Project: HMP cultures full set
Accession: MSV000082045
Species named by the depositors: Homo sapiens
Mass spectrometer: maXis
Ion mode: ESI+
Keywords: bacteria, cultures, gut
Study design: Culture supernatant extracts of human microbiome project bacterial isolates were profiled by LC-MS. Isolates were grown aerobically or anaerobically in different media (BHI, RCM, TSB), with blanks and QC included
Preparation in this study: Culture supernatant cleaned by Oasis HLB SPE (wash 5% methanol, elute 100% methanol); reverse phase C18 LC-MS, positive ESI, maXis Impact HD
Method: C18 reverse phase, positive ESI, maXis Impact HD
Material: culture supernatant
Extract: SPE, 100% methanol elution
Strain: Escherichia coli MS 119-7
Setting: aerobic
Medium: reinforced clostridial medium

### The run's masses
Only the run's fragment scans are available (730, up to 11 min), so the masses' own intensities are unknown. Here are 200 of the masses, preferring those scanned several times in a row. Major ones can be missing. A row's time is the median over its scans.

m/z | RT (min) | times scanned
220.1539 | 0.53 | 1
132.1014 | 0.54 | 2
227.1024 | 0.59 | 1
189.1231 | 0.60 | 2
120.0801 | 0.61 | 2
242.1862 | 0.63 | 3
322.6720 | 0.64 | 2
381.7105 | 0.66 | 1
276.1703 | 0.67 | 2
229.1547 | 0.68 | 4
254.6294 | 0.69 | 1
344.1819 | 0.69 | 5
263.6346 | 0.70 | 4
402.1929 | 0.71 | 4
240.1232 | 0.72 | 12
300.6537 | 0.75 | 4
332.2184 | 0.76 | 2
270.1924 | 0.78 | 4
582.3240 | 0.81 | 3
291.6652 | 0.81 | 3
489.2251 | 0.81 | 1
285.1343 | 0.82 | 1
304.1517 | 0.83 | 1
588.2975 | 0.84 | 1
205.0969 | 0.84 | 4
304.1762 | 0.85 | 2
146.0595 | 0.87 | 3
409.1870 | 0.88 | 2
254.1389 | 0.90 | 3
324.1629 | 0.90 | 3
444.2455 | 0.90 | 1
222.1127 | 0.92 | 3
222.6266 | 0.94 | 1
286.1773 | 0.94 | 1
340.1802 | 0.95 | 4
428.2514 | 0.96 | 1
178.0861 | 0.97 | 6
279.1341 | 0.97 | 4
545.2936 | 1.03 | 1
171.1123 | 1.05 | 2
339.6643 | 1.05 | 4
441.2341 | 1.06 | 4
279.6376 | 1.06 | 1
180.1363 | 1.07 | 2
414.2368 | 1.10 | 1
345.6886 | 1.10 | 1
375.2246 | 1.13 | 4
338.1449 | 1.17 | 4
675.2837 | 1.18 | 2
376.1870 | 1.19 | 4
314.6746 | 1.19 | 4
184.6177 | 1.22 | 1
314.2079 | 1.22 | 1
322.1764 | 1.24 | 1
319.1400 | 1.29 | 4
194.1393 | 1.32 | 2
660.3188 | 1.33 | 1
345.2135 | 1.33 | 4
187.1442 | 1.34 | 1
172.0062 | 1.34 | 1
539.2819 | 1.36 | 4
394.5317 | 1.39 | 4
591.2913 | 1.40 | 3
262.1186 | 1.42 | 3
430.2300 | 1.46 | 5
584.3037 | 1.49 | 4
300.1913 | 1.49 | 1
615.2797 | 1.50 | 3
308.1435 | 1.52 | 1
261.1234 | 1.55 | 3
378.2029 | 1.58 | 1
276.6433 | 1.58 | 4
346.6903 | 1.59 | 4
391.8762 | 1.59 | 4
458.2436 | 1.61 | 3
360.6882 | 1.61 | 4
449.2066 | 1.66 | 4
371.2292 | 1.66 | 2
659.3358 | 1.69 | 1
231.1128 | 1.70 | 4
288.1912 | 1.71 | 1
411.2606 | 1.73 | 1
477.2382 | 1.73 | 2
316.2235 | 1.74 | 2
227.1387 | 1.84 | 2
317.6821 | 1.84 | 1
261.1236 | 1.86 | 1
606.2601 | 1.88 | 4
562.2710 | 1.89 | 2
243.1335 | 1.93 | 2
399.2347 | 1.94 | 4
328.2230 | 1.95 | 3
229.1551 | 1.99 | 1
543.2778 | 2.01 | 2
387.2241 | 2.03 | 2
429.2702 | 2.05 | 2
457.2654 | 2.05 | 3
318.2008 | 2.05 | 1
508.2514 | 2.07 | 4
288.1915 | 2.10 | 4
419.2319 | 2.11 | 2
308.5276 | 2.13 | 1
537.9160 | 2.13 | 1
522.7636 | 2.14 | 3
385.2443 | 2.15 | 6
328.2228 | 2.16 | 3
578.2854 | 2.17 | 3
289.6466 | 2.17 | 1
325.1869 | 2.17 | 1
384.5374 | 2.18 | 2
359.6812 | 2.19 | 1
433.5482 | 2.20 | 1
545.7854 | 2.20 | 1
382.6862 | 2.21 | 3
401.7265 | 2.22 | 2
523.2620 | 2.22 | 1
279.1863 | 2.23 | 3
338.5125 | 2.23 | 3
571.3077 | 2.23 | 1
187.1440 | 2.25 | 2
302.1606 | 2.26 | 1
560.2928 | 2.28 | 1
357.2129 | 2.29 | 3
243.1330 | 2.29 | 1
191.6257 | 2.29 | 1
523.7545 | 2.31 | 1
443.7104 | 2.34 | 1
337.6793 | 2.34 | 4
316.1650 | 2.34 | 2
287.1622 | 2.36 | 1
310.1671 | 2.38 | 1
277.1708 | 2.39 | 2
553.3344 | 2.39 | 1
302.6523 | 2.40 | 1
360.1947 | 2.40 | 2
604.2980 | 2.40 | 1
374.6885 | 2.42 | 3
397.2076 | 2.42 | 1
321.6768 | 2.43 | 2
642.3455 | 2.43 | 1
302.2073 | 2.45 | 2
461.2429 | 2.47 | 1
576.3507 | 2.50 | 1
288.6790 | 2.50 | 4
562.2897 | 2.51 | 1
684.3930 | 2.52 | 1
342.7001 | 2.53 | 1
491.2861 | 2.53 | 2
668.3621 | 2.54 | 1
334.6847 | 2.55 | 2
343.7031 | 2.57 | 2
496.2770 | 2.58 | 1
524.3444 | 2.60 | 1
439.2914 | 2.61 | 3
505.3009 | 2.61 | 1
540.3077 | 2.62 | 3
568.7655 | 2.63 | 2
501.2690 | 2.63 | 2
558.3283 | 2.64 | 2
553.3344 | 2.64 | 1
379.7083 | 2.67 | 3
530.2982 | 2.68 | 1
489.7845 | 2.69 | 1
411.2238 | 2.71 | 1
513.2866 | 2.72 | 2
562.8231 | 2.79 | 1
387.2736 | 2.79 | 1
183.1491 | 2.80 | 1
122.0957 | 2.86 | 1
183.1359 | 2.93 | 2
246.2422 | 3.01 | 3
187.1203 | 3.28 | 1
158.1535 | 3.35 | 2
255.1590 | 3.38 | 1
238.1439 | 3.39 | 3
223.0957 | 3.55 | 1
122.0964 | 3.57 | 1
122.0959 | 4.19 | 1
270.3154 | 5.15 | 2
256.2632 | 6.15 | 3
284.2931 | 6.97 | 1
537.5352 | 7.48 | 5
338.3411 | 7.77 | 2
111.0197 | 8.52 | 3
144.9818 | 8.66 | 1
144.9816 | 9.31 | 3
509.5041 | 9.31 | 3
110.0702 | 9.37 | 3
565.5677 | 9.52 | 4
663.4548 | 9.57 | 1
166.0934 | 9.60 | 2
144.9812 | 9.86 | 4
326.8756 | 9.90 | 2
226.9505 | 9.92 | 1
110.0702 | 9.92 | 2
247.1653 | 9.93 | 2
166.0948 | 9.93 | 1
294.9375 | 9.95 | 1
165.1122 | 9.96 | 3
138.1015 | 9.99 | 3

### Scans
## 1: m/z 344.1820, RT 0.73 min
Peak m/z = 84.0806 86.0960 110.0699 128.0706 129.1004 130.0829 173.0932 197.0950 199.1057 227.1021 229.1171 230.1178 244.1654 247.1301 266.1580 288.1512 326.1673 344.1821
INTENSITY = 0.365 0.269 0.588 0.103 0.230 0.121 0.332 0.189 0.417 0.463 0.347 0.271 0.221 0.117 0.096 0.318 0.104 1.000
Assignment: Ion C15H26N3O6+, likely [M+H]+ of C15H25N3O6; structure open.
Assigned peaks:
  344.1821 C15H26N3O6+ precursor
  266.1580 C11H24NO6+
  244.1654 C11H22N3O3+
  230.1178 C14H16NO2+
  229.1171 C10H17N2O4+
  227.1021 C10H15N2O4+
  199.1057 C9H15N2O3+
  197.0950 C14H13O+
  173.0932 C10H11N3+•
  128.0706 C6H10NO2+
  110.0699 C5H8N3+
  86.0960 C5H12N+
  84.0806 C5H10N+

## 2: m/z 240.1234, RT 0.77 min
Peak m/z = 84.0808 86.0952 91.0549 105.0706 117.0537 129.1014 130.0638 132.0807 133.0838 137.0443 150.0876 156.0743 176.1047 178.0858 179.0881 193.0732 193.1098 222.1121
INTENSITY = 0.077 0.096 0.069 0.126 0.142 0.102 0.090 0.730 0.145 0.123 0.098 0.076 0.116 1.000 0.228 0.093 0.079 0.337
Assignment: Ion C12H18NO4+, likely [M+H]+ of C12H17NO4; structure open.
Assigned peaks:
  222.1121 C12H16NO3+
  178.0858 C10H12NO2+
  132.0807 C9H10N+
  130.0638 C9H8N+
  117.0537 C5H9O3+
  105.0706 C8H9+
  91.0549 C7H7+
  86.0952 C5H12N+
  84.0808 C5H10N+

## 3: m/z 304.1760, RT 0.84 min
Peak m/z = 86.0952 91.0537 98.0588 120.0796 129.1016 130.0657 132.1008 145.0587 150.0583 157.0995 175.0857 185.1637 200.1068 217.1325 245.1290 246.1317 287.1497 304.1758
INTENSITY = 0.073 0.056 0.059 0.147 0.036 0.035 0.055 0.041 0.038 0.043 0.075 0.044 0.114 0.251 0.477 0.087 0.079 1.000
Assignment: [M+H]+ of C15H21N5O2; probably N=C(N)NCCCC1NC(=O)C(Cc2ccccc2)NC1=O or a near isomer. Class: Carboxylic acids and derivatives.
Assigned peaks:
  304.1758 C15H22N5O2+ precursor
  287.1497 C15H19N4O2+
  245.1290 C14H17N2O2+
  217.1325 C13H17N2O+
  200.1068 C13H14NO+
  175.0857 C10H11N2O+
  157.0995 C12H13+
  132.1008 C6H14NO2+
  130.0657 C9H8N+
  129.1016 C6H13N2O+
  120.0796 C8H10N+
  98.0588 C5H8NO+
  91.0537 C7H7+
  86.0952 C5H12N+

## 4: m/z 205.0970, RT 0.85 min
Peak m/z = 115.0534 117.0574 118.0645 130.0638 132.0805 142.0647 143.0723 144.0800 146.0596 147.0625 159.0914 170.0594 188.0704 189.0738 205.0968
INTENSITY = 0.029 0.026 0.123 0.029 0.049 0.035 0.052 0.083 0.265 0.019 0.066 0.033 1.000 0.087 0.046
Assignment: Neutral formula C11H12N2O2 ([M+H]+); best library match Tryptophan, SMILES NC(Cc1c[nH]c2ccccc12)C(=O)O. The isomer O=C(O)CNCc1c[nH]c2ccccc12 fits about as well. (Indoles and derivatives).
Assigned peaks:
  205.0968 C11H13N2O2+ precursor
  188.0704 C11H10NO2+
  170.0594 C11H8NO+
  159.0914 C10H11N2+
  146.0596 C9H8NO+
  144.0800 C10H10N+
  142.0647 C10H8N+
  132.0805 C9H10N+
  130.0638 C9H8N+
  118.0645 C8H8N+
  115.0534 C9H7+

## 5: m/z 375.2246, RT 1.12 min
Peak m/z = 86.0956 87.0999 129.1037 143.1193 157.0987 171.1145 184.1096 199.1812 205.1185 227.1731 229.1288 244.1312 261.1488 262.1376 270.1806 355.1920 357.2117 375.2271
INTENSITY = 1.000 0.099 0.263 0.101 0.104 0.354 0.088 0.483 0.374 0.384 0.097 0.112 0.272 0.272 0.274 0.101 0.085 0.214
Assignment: Ion C16H31N4O6+, likely [M+H]+ of C16H30N4O6; structure open. Class: Polypeptides.
Assigned peaks:
  375.2271 C16H31N4O6+ precursor
  357.2117 C16H29N4O5+
  270.1806 C13H24N3O3+
  262.1376 C10H20N3O5+
  229.1288 C9H17N4O3+
  227.1731 C12H23N2O2+
  205.1185 C8H17N2O4+
  199.1812 C11H23N2O+
  86.0956 C5H12N+

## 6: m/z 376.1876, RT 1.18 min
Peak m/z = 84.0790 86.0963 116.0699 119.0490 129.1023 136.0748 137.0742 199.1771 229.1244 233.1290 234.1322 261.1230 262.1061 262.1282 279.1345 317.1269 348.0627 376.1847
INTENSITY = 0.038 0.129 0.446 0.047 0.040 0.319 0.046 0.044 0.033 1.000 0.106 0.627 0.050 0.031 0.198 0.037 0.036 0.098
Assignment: [M+H]+ of C19H25N3O5; probably Pro-Tyr-Pro, O=C(NC(Cc1ccc(O)cc1)C(=O)N1CCCC1C(=O)O)C1CCCN1 or a near isomer.
Assigned peaks:
  376.1847 C19H26N3O5+ precursor
  279.1345 C14H19N2O4+
  262.1061 C14H16NO4+
  261.1230 C14H17N2O3+
  233.1290 C13H17N2O2+
  136.0748 C8H10NO+
  129.1023 C6H13N2O+
  119.0490 C8H7O+
  116.0699 C5H10NO2+
  86.0963 C5H12N+

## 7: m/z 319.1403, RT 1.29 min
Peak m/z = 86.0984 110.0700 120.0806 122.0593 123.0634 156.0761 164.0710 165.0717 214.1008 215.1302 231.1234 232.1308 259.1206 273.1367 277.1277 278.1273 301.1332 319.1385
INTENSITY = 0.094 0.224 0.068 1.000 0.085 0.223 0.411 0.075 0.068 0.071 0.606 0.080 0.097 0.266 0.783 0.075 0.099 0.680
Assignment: Ion C15H19N4O4+, likely [M+H]+ of C15H18N4O4; structure open. Class: Carboxylic acids and derivatives.
Assigned peaks:
  319.1385 C15H19N4O4+ precursor
  277.1277 C13H17N4O3+
  231.1234 C12H15N4O+
  164.0710 C9H10NO2+
  156.0761 C6H10N3O2+
  122.0593 C7H8NO+
  120.0806 C8H10N+
  110.0700 C5H8N3+
Candidates for C15H18N4O4 [M+H]+, with the chance of each:
  CC(=O)c1cccn1CCC(=O)NC(Cc1cnc[nH]1)C(=O)O (in silico) 0.17
  other 0.83

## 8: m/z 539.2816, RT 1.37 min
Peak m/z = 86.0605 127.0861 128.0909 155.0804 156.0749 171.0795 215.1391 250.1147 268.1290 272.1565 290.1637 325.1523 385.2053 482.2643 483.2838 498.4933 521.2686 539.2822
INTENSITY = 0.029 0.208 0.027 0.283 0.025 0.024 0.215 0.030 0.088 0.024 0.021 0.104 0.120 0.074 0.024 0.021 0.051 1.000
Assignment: Ion C24H39N6O8+, likely [M+H]+ of C24H38N6O8; structure open. Class: Polypeptides.
Assigned peaks:
  539.2822 C24H39N6O8+ precursor
  521.2686 C24H37N6O7+
  325.1523 C16H23NO6+•
  290.1637 C19H20N3+
  272.1565 C7H22N5O6+
  268.1290 C12H18N3O4+
  250.1147 C7H16N5O5+
  215.1391 C10H19N2O3+
  171.0795 C12H11O+
  155.0804 C7H11N2O2+
  127.0861 C6H11N2O+
  86.0605 C4H8NO+
Candidates for C24H38N6O8 [M+H]+, with the chance of each:
  CC(C)C(NC(=O)C1CCCN1C(=O)CNC(=O)C1CC(O)CN1C(=O)C1CCCN1C(=O)CN)C(=O)O (in silico) 0.20
  other 0.80

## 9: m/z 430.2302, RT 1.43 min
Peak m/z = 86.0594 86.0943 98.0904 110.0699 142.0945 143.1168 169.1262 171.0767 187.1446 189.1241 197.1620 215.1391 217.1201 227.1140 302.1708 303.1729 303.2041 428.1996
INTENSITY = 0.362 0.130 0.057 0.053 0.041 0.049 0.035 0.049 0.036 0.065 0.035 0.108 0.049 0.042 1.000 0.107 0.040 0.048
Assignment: Ion C18H32N5O7+, likely [M+H]+ of C18H31N5O7; structure open. Class: Carboxylic acids and derivatives. This scan alone may not settle the call.
Assigned peaks:
  302.1708 C13H24N3O5+
  227.1140 C9H15N4O3+
  215.1391 C10H19N2O3+
  189.1241 C8H17N2O3+
  171.0767 C7H11N2O3+
  143.1168 C7H15N2O+
  110.0699 C5H8N3+
  86.0594 C4H8NO+
Candidates for C18H31N5O7 [M+H]+, with the chance of each:
  CC(C)CC(NC(=O)CN)C(=O)N1CC(O)CC1C(=O)NCC(=O)NC(C)C(=O)O (in silico) 0.08
  CCC(C)C(NC(=O)CN)C(=O)N1CC(O)CC1C(=O)NCC(=O)NC(C)C(=O)O (in silico) 0.03
  other 0.89

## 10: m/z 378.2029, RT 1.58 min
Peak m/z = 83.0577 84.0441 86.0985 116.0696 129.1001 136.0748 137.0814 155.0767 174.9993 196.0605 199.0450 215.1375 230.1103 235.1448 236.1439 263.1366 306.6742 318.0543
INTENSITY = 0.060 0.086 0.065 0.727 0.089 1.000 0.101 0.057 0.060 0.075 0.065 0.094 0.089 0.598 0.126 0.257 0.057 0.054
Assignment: [M+H]+ of C19H27N3O5; a weak lead is Tyr-Val-Pro, CC(C)C(NC(=O)C(N)Cc1ccc(O)cc1)C(=O)N1CCCC1C(=O)O or something close to it. Class: Carboxylic acids and derivatives.
Assigned peaks:
  263.1366 C14H19N2O3+
  236.1439 C17H18N+
  235.1448 C13H19N2O2+
  215.1375 C10H19N2O3+
  196.0605 C9H10NO4+
  137.0814 C5H13O4+
  136.0748 C8H10NO+
  116.0696 C5H10NO2+
  84.0441 C4H6NO+

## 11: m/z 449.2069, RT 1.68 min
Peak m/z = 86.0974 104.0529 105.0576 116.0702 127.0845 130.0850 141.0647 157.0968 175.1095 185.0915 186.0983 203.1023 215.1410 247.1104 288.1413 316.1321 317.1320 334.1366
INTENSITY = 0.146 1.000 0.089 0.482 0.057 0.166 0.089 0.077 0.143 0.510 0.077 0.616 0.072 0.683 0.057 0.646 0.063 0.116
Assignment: [M+H]+ of C18H32N4O7S; probably CSCCC(NC(=O)C(NC(=O)C(N)C(C)O)C(C)O)C(=O)N1CCCC1C(=O)O or a near isomer. Class: Carboxylic acids and derivatives.
Assigned peaks:
  334.1366 C16H20N3O5+
  316.1321 C13H22N3O4S+
  247.1104 C10H19N2O3S+
  203.1023 C8H15N2O4+
  185.0915 C8H13N2O3+
  175.1095 C10H13N3+•
  157.0968 C7H13N2O2+
  141.0647 C6H9N2O2+
  130.0850 C6H12NO2+
  116.0702 C5H10NO2+
  104.0529 C4H10NS+
  86.0974 C5H12N+

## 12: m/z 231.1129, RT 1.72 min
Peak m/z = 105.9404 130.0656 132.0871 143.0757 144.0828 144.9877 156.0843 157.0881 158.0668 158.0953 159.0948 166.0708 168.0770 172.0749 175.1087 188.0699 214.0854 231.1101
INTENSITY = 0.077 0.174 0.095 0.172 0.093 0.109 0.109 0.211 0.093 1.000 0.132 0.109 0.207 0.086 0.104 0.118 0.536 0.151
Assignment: Ion C13H15N2O2+, likely [M+H]+ of C13H14N2O2; structure open.
Assigned peaks:
  231.1101 C13H15N2O2+ precursor
  214.0854 C13H12NO2+
  188.0699 C11H10NO2+
  172.0749 C11H10NO+
  158.0953 C11H12N+
  157.0881 C11H11N+•
  130.0656 C9H8N+
Candidates for C13H14N2O2 [M+H]+, with the chance of each:
  Tetrahydroharman-3-carboxylic acid, CC1NC(C(=O)O)Cc2c1[nH]c1ccccc21 0.13
  other 0.87

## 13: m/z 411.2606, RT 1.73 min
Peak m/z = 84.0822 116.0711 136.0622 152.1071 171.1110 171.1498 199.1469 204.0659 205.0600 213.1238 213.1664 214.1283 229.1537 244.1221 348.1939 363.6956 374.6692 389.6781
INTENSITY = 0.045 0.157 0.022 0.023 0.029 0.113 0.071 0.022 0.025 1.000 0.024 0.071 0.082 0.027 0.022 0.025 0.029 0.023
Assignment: [M+H]+ of C20H34N4O5; probably CC(C)C(N)C(=O)NC(C(=O)N1CCCC1C(=O)N1CCCC1C(=O)O)C(C)C or a near isomer. Class: Polypeptides.
Assigned peaks:
  229.1537 C11H21N2O3+
  213.1238 C10H17N2O3+
  199.1469 C15H19+
  171.1498 C9H19N2O+
  116.0711 C5H10NO2+

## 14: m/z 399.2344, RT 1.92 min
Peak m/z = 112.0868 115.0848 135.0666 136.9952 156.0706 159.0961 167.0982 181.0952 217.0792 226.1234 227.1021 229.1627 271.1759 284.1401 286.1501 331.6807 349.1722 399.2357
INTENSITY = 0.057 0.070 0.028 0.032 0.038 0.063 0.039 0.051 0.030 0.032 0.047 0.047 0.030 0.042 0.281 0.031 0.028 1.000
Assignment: Ion C17H31N6O5+, likely [M+H]+ of C17H30N6O5; structure open. This scan alone may not settle the call.
Assigned peaks:
  399.2357 C17H31N6O5+ precursor
  286.1501 C11H20N5O4+
  284.1401 C16H18N3O2+
  271.1759 C12H23N4O3+
  227.1021 C10H15N2O4+
  217.0792 C6H11N5O4+•
  135.0666 C6H7N4+
  112.0868 C5H10N3+

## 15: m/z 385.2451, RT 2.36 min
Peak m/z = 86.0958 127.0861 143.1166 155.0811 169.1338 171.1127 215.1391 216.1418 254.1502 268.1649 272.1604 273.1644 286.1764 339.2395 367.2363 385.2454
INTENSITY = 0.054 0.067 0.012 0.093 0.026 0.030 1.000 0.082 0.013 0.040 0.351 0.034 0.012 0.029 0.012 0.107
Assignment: Ion C18H33N4O5+, likely [M+H]+ of C18H32N4O5; structure open. Class: Polypeptides.
Assigned peaks:
  385.2454 C18H33N4O5+ precursor
  272.1604 C12H22N3O4+
  215.1391 C10H19N2O3+
  155.0811 C7H11N2O2+
  127.0861 C6H11N2O+
  86.0958 C5H12N+
Candidates for C18H32N4O5 [M+H]+, with the chance of each:
  CCC(C)C(N)C(=O)NCC(=O)N1CCCC1C(=O)NC(C(=O)O)C(C)C (in silico) 0.11
  CC(C)CC(N)C(=O)NCC(=O)N1CCCC1C(=O)NC(C(=O)O)C(C)C (in silico) 0.11
  other 0.78

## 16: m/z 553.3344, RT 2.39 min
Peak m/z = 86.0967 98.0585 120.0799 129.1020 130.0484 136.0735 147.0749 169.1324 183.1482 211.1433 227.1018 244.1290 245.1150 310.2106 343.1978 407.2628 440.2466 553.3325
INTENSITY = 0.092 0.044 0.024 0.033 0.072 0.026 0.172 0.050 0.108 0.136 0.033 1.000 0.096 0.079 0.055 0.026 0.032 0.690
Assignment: [M+H]+ of C26H44N6O7; a weak lead is CC(C)CC(N)C(=O)N1CCCC1C(=O)NC(C(=O)N1CCCC1C(=O)NC(CCC(N)=O)C(=O)O)C(C)C or something close to it.
Assigned peaks:
  553.3325 C26H45N6O7+ precursor
  343.1978 C15H27N4O5+
  310.2106 C16H28N3O3+
  244.1290 C10H18N3O4+
  211.1433 C11H19N2O2+
  183.1482 C10H19N2O+
  169.1324 C9H17N2O+
  86.0967 C5H12N+

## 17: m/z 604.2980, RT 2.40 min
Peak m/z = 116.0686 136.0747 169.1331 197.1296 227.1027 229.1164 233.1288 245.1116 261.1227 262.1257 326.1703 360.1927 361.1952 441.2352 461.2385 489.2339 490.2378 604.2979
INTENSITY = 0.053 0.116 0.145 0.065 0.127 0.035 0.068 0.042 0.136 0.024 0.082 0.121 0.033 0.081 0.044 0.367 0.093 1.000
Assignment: [M+H]+ of C29H41N5O9; probably beta-casochemotide-1, CC(C)C(NC(=O)C1CCCN1C(=O)C(N)Cc1ccc(O)cc1)C(=O)NC(CCC(=O)O)C(=O)N1CCCC1C(=O)O or a near isomer. Class: Polypeptides.
Assigned peaks:
  604.2979 C29H42N5O9+ precursor
  489.2339 C24H33N4O7+
  326.1703 C15H24N3O5+
  261.1227 C14H17N2O3+
  245.1116 C10H17N2O5+
  233.1288 C13H17N2O2+
  227.1027 C10H15N2O4+
  169.1331 C9H17N2O+
  136.0747 C8H10NO+

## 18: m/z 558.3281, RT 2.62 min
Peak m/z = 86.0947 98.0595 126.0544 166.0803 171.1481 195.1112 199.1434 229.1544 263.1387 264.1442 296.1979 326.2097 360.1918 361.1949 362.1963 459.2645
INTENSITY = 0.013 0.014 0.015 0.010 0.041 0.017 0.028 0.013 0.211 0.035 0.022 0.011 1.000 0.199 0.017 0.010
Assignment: [M+H]+ of C29H43N5O6; probably CC(C)C(N)C(=O)NC(C(=O)N1CCCC1C(=O)N1CCCC1C(=O)NC(Cc1ccccc1)C(=O)O)C(C)C or a near isomer. Class: Polypeptides.
Assigned peaks:
  360.1918 C19H26N3O4+
  263.1387 C14H19N2O3+
  171.1481 C9H19N2O+

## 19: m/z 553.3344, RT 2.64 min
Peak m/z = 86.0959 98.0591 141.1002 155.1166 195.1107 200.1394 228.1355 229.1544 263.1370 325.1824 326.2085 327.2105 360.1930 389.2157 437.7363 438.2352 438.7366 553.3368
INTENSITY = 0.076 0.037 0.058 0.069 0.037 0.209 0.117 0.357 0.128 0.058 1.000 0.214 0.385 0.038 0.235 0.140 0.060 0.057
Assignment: [M+H]+ of C26H44N6O7; a weak lead is CCC(C)C(NC(=O)C(N)CC(N)=O)C(=O)N1CCCC1C(=O)N1CCCC1C(=O)NC(CC(C)C)C(=O)O or something close to it. Class: Polypeptides.
Assigned peaks:
  553.3368 C26H45N6O7+ precursor
  325.1824 C10H25N6O6+
  229.1544 C11H21N2O3+
  200.1394 C9H18N3O2+
  155.1166 C8H15N2O+
  86.0959 C5H12N+
Candidates for C26H44N6O7 [M+H]+, with the chance of each:
  CCC(C)C(NC(=O)C(N)CC(N)=O)C(=O)N1CCCC1C(=O)N1CCCC1C(=O)NC(CC(C)C)C(=O)O 0.36
  CCC(C)C(NC(=O)C1CCCN1C(=O)C1CCCN1C(=O)C(NC(=O)C(N)CC(N)=O)C(C)CC)C(=O)O (in silico) 0.05
  CC(C)CC(NC(=O)C1CCCN1C(=O)C1CCCN1C(=O)C(NC(=O)C(N)CCC(N)=O)C(C)C)C(=O)O (in silico) 0.03
  other 0.56

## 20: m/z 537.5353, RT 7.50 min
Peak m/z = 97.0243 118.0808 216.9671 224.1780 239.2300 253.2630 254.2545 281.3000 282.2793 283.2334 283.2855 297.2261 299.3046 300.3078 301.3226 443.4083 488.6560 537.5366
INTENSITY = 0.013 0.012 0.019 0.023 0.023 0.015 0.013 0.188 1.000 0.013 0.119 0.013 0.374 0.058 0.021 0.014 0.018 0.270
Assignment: [M+H]+ of C34H68N2O2; a weak lead is N-[2-(hexadecanoylamino)ethyl]hexadecanamide, CCCCCCCCCCCCCCCC(=O)NCCNC(=O)CCCCCCCCCCCCCCC or something close to it. Class: Fatty Acyls.
Assigned peaks:
  537.5366 C34H69N2O2+ precursor
  299.3046 C18H39N2O+
  282.2793 C18H36NO+

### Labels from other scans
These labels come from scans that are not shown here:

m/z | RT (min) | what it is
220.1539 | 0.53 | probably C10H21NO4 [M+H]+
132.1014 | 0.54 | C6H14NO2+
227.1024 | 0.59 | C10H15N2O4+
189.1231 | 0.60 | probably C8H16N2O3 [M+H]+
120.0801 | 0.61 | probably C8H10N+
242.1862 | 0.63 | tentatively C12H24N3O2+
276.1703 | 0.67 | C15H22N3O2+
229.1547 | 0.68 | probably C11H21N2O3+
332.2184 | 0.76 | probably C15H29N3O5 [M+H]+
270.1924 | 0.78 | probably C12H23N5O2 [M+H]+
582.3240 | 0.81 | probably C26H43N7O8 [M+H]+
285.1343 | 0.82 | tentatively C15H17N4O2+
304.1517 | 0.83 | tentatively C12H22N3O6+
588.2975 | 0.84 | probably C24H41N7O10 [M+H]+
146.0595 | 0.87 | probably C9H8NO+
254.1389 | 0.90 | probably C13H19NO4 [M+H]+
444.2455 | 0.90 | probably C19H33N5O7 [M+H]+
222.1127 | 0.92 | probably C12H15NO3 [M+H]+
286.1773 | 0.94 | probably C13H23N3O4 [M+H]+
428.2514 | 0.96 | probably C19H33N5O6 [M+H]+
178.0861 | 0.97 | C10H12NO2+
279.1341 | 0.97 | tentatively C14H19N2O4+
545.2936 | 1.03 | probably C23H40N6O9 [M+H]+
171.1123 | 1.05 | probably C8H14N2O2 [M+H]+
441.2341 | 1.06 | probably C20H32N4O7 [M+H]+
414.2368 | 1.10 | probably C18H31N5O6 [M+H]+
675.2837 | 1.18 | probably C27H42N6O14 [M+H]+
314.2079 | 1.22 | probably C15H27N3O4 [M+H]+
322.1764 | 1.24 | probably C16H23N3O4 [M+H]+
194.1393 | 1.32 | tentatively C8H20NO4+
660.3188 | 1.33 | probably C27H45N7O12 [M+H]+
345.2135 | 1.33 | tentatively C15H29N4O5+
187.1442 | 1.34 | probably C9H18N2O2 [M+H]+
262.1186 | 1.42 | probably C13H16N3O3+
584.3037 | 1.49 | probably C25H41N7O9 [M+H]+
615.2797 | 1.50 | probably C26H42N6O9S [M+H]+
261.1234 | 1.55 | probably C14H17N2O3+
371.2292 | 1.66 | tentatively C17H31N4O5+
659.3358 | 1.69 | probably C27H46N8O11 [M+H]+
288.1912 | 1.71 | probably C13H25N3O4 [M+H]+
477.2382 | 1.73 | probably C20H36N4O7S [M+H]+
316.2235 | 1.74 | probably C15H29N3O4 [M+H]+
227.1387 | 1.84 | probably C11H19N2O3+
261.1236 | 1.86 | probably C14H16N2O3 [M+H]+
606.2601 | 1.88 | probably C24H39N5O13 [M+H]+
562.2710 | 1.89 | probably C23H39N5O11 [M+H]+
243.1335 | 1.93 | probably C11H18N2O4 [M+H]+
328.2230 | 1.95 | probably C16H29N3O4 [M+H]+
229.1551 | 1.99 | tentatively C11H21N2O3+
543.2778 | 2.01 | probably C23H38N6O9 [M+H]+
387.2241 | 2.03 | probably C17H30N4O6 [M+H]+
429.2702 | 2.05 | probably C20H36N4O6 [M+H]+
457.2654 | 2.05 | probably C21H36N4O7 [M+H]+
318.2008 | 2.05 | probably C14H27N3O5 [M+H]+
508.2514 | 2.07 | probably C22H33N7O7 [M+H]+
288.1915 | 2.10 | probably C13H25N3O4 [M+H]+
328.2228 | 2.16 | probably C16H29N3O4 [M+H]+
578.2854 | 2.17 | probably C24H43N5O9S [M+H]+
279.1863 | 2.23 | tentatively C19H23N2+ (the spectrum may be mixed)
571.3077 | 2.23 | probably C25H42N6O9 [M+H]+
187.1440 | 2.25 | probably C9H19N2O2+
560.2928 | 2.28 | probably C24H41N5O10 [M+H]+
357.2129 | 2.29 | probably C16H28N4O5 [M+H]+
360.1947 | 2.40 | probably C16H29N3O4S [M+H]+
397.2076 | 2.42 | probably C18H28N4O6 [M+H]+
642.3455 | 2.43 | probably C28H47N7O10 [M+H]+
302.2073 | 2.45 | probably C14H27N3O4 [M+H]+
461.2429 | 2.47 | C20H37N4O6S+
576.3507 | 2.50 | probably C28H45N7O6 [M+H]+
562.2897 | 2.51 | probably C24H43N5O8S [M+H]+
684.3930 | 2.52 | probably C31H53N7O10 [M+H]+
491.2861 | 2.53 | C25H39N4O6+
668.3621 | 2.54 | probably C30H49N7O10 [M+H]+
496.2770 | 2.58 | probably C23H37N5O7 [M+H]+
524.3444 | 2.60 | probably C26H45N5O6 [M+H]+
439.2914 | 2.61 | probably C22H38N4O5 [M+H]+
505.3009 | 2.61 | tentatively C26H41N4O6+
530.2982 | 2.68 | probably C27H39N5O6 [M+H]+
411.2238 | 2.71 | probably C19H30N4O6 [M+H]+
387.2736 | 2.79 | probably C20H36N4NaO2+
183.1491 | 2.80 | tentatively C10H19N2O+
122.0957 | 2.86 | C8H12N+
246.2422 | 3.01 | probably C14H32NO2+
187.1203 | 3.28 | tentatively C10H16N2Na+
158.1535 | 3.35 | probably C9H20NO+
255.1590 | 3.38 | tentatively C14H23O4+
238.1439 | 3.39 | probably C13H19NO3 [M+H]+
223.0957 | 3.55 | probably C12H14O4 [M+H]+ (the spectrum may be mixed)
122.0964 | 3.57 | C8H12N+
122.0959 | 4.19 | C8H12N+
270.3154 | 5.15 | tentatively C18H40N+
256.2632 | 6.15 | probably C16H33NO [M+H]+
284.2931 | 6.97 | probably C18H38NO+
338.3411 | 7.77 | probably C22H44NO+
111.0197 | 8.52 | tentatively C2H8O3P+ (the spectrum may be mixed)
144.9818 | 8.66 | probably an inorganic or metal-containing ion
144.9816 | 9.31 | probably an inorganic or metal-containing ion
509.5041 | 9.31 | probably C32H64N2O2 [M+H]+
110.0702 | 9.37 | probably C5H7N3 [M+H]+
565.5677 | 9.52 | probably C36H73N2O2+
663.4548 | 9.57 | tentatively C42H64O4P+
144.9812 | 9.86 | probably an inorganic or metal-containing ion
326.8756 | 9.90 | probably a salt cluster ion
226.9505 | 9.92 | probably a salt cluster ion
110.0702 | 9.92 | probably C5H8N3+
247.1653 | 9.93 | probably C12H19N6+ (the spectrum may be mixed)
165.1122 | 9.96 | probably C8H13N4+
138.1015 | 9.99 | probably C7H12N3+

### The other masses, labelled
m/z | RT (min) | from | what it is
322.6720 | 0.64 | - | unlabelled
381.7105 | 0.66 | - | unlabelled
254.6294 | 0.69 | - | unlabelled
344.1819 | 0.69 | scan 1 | probably C15H25N3O6 [M+H]+
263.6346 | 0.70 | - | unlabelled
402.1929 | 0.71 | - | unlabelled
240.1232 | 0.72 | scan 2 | probably C12H17NO4 [M+H]+
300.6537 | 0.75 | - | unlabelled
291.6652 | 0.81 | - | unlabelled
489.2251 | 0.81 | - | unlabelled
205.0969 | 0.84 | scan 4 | putatively Tryptophan or an isomer, C11H12N2O2 [M+H]+
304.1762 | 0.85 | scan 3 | likely N=C(N)NCCCC1NC(=O)C(Cc2ccccc2)NC1=O or an isomer, C15H21N5O2 [M+H]+
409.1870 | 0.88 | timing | probably [2M+H]+ of the molecule that gives 205.0969 (putatively Tryptophan or an isomer)
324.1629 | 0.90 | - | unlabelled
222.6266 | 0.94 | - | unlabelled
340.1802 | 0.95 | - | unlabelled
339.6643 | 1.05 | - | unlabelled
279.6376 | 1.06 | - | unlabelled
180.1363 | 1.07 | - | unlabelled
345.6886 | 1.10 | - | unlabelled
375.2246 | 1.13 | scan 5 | probably C16H30N4O6 [M+H]+
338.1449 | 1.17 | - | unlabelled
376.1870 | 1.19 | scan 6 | likely Pro-Tyr-Pro or an isomer, C19H25N3O5 [M+H]+
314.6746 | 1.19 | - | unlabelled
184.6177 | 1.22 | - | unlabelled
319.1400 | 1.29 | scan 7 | probably C15H18N4O4 [M+H]+
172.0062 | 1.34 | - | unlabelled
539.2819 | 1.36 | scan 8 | probably C24H38N6O8 [M+H]+
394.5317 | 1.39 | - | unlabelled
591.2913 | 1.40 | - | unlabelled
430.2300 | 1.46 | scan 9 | probably C18H31N5O7 [M+H]+
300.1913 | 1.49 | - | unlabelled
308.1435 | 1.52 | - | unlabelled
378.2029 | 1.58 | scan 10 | tentatively Tyr-Val-Pro or an isomer, C19H27N3O5 [M+H]+
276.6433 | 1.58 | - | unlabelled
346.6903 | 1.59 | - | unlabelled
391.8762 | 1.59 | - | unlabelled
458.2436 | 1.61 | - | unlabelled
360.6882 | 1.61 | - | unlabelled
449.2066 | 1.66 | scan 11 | likely CSCCC(NC(=O)C(NC(=O)C(N)C(C)O)C(C)O)C(=O)N1CCCC1C(=O)O or an isomer, C18H32N4O7S [M+H]+
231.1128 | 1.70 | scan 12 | probably C13H14N2O2 [M+H]+
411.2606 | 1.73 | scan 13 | likely CC(C)C(N)C(=O)NC(C(=O)N1CCCC1C(=O)N1CCCC1C(=O)O)C(C)C or an isomer, C20H34N4O5 [M+H]+
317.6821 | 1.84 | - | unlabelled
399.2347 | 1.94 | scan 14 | probably C17H30N6O5 [M+H]+
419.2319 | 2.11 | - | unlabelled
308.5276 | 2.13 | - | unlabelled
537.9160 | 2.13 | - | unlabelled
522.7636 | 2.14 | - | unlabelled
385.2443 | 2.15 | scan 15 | probably C18H32N4O5 [M+H]+
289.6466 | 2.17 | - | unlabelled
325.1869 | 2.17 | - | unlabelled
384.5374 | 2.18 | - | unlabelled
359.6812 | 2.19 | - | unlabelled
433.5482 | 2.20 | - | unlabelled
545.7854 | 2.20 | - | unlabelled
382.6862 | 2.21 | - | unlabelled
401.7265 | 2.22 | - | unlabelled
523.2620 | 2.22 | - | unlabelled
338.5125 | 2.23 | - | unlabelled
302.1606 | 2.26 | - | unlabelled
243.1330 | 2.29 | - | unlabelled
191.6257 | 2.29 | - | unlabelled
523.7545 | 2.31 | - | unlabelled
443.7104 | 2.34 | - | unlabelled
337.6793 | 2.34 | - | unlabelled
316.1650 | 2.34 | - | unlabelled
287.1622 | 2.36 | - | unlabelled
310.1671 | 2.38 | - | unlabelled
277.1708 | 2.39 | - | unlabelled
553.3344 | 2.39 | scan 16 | tentatively CC(C)CC(N)C(=O)N1CCCC1C(=O)NC(C(=O)N1CCCC1C(=O)NC(CCC(N)=O)C(=O)O)C(C)C or an isomer, C26H44N6O7 [M+H]+
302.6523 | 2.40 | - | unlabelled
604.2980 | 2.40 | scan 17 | likely beta-casochemotide-1 or an isomer, C29H41N5O9 [M+H]+
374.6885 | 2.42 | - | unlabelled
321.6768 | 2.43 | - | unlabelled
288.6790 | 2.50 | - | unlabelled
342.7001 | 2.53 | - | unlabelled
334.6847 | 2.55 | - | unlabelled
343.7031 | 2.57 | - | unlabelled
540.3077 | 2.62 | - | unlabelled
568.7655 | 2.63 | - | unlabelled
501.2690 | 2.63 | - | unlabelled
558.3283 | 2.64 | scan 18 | likely CC(C)C(N)C(=O)NC(C(=O)N1CCCC1C(=O)N1CCCC1C(=O)NC(Cc1ccccc1)C(=O)O)C(C)C or an isomer, C29H43N5O6 [M+H]+
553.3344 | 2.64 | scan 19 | tentatively CCC(C)C(NC(=O)C(N)CC(N)=O)C(=O)N1CCCC1C(=O)N1CCCC1C(=O)NC(CC(C)C)C(=O)O or an isomer, C26H44N6O7 [M+H]+
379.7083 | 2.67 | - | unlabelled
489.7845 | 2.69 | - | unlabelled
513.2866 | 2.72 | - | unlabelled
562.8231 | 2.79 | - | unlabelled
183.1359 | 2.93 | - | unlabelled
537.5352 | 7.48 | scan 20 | tentatively N-[2-(hexadecanoylamino)ethyl]hexadecanamide or an isomer, C34H68N2O2 [M+H]+, usually a lab contaminant
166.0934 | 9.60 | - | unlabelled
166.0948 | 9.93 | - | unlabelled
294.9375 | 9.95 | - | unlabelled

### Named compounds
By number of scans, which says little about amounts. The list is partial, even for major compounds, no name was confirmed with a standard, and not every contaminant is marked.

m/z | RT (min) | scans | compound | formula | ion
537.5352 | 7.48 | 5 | tentatively N-[2-(hexadecanoylamino)ethyl]hexadecanamide or an isomer, usually a lab contaminant | C34H68N2O2 | [M+H]+
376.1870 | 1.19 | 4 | likely Pro-Tyr-Pro or an isomer | C19H25N3O5 | [M+H]+
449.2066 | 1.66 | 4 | likely CSCCC(NC(=O)C(NC(=O)C(N)C(C)O)C(C)O)C(=O)N1CCCC1C(=O)O or an isomer | C18H32N4O7S | [M+H]+
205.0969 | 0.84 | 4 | putatively Tryptophan or an isomer | C11H12N2O2 | [M+H]+
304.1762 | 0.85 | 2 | likely N=C(N)NCCCC1NC(=O)C(Cc2ccccc2)NC1=O or an isomer | C15H21N5O2 | [M+H]+
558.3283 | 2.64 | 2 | likely CC(C)C(N)C(=O)NC(C(=O)N1CCCC1C(=O)N1CCCC1C(=O)NC(Cc1ccccc1)C(=O)O)C(C)C or an isomer | C29H43N5O6 | [M+H]+
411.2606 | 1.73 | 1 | likely CC(C)C(N)C(=O)NC(C(=O)N1CCCC1C(=O)N1CCCC1C(=O)O)C(C)C or an isomer | C20H34N4O5 | [M+H]+
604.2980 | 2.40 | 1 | likely beta-casochemotide-1 or an isomer | C29H41N5O9 | [M+H]+
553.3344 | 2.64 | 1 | tentatively CCC(C)C(NC(=O)C(N)CC(N)=O)C(=O)N1CCCC1C(=O)N1CCCC1C(=O)NC(CC(C)C)C(=O)O or an isomer | C26H44N6O7 | [M+H]+
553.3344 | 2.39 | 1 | tentatively CC(C)CC(N)C(=O)N1CCCC1C(=O)NC(C(=O)N1CCCC1C(=O)NC(CCC(N)=O)C(=O)O)C(C)C or an isomer | C26H44N6O7 | [M+H]+
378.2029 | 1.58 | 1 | tentatively Tyr-Val-Pro or an isomer | C19H27N3O5 | [M+H]+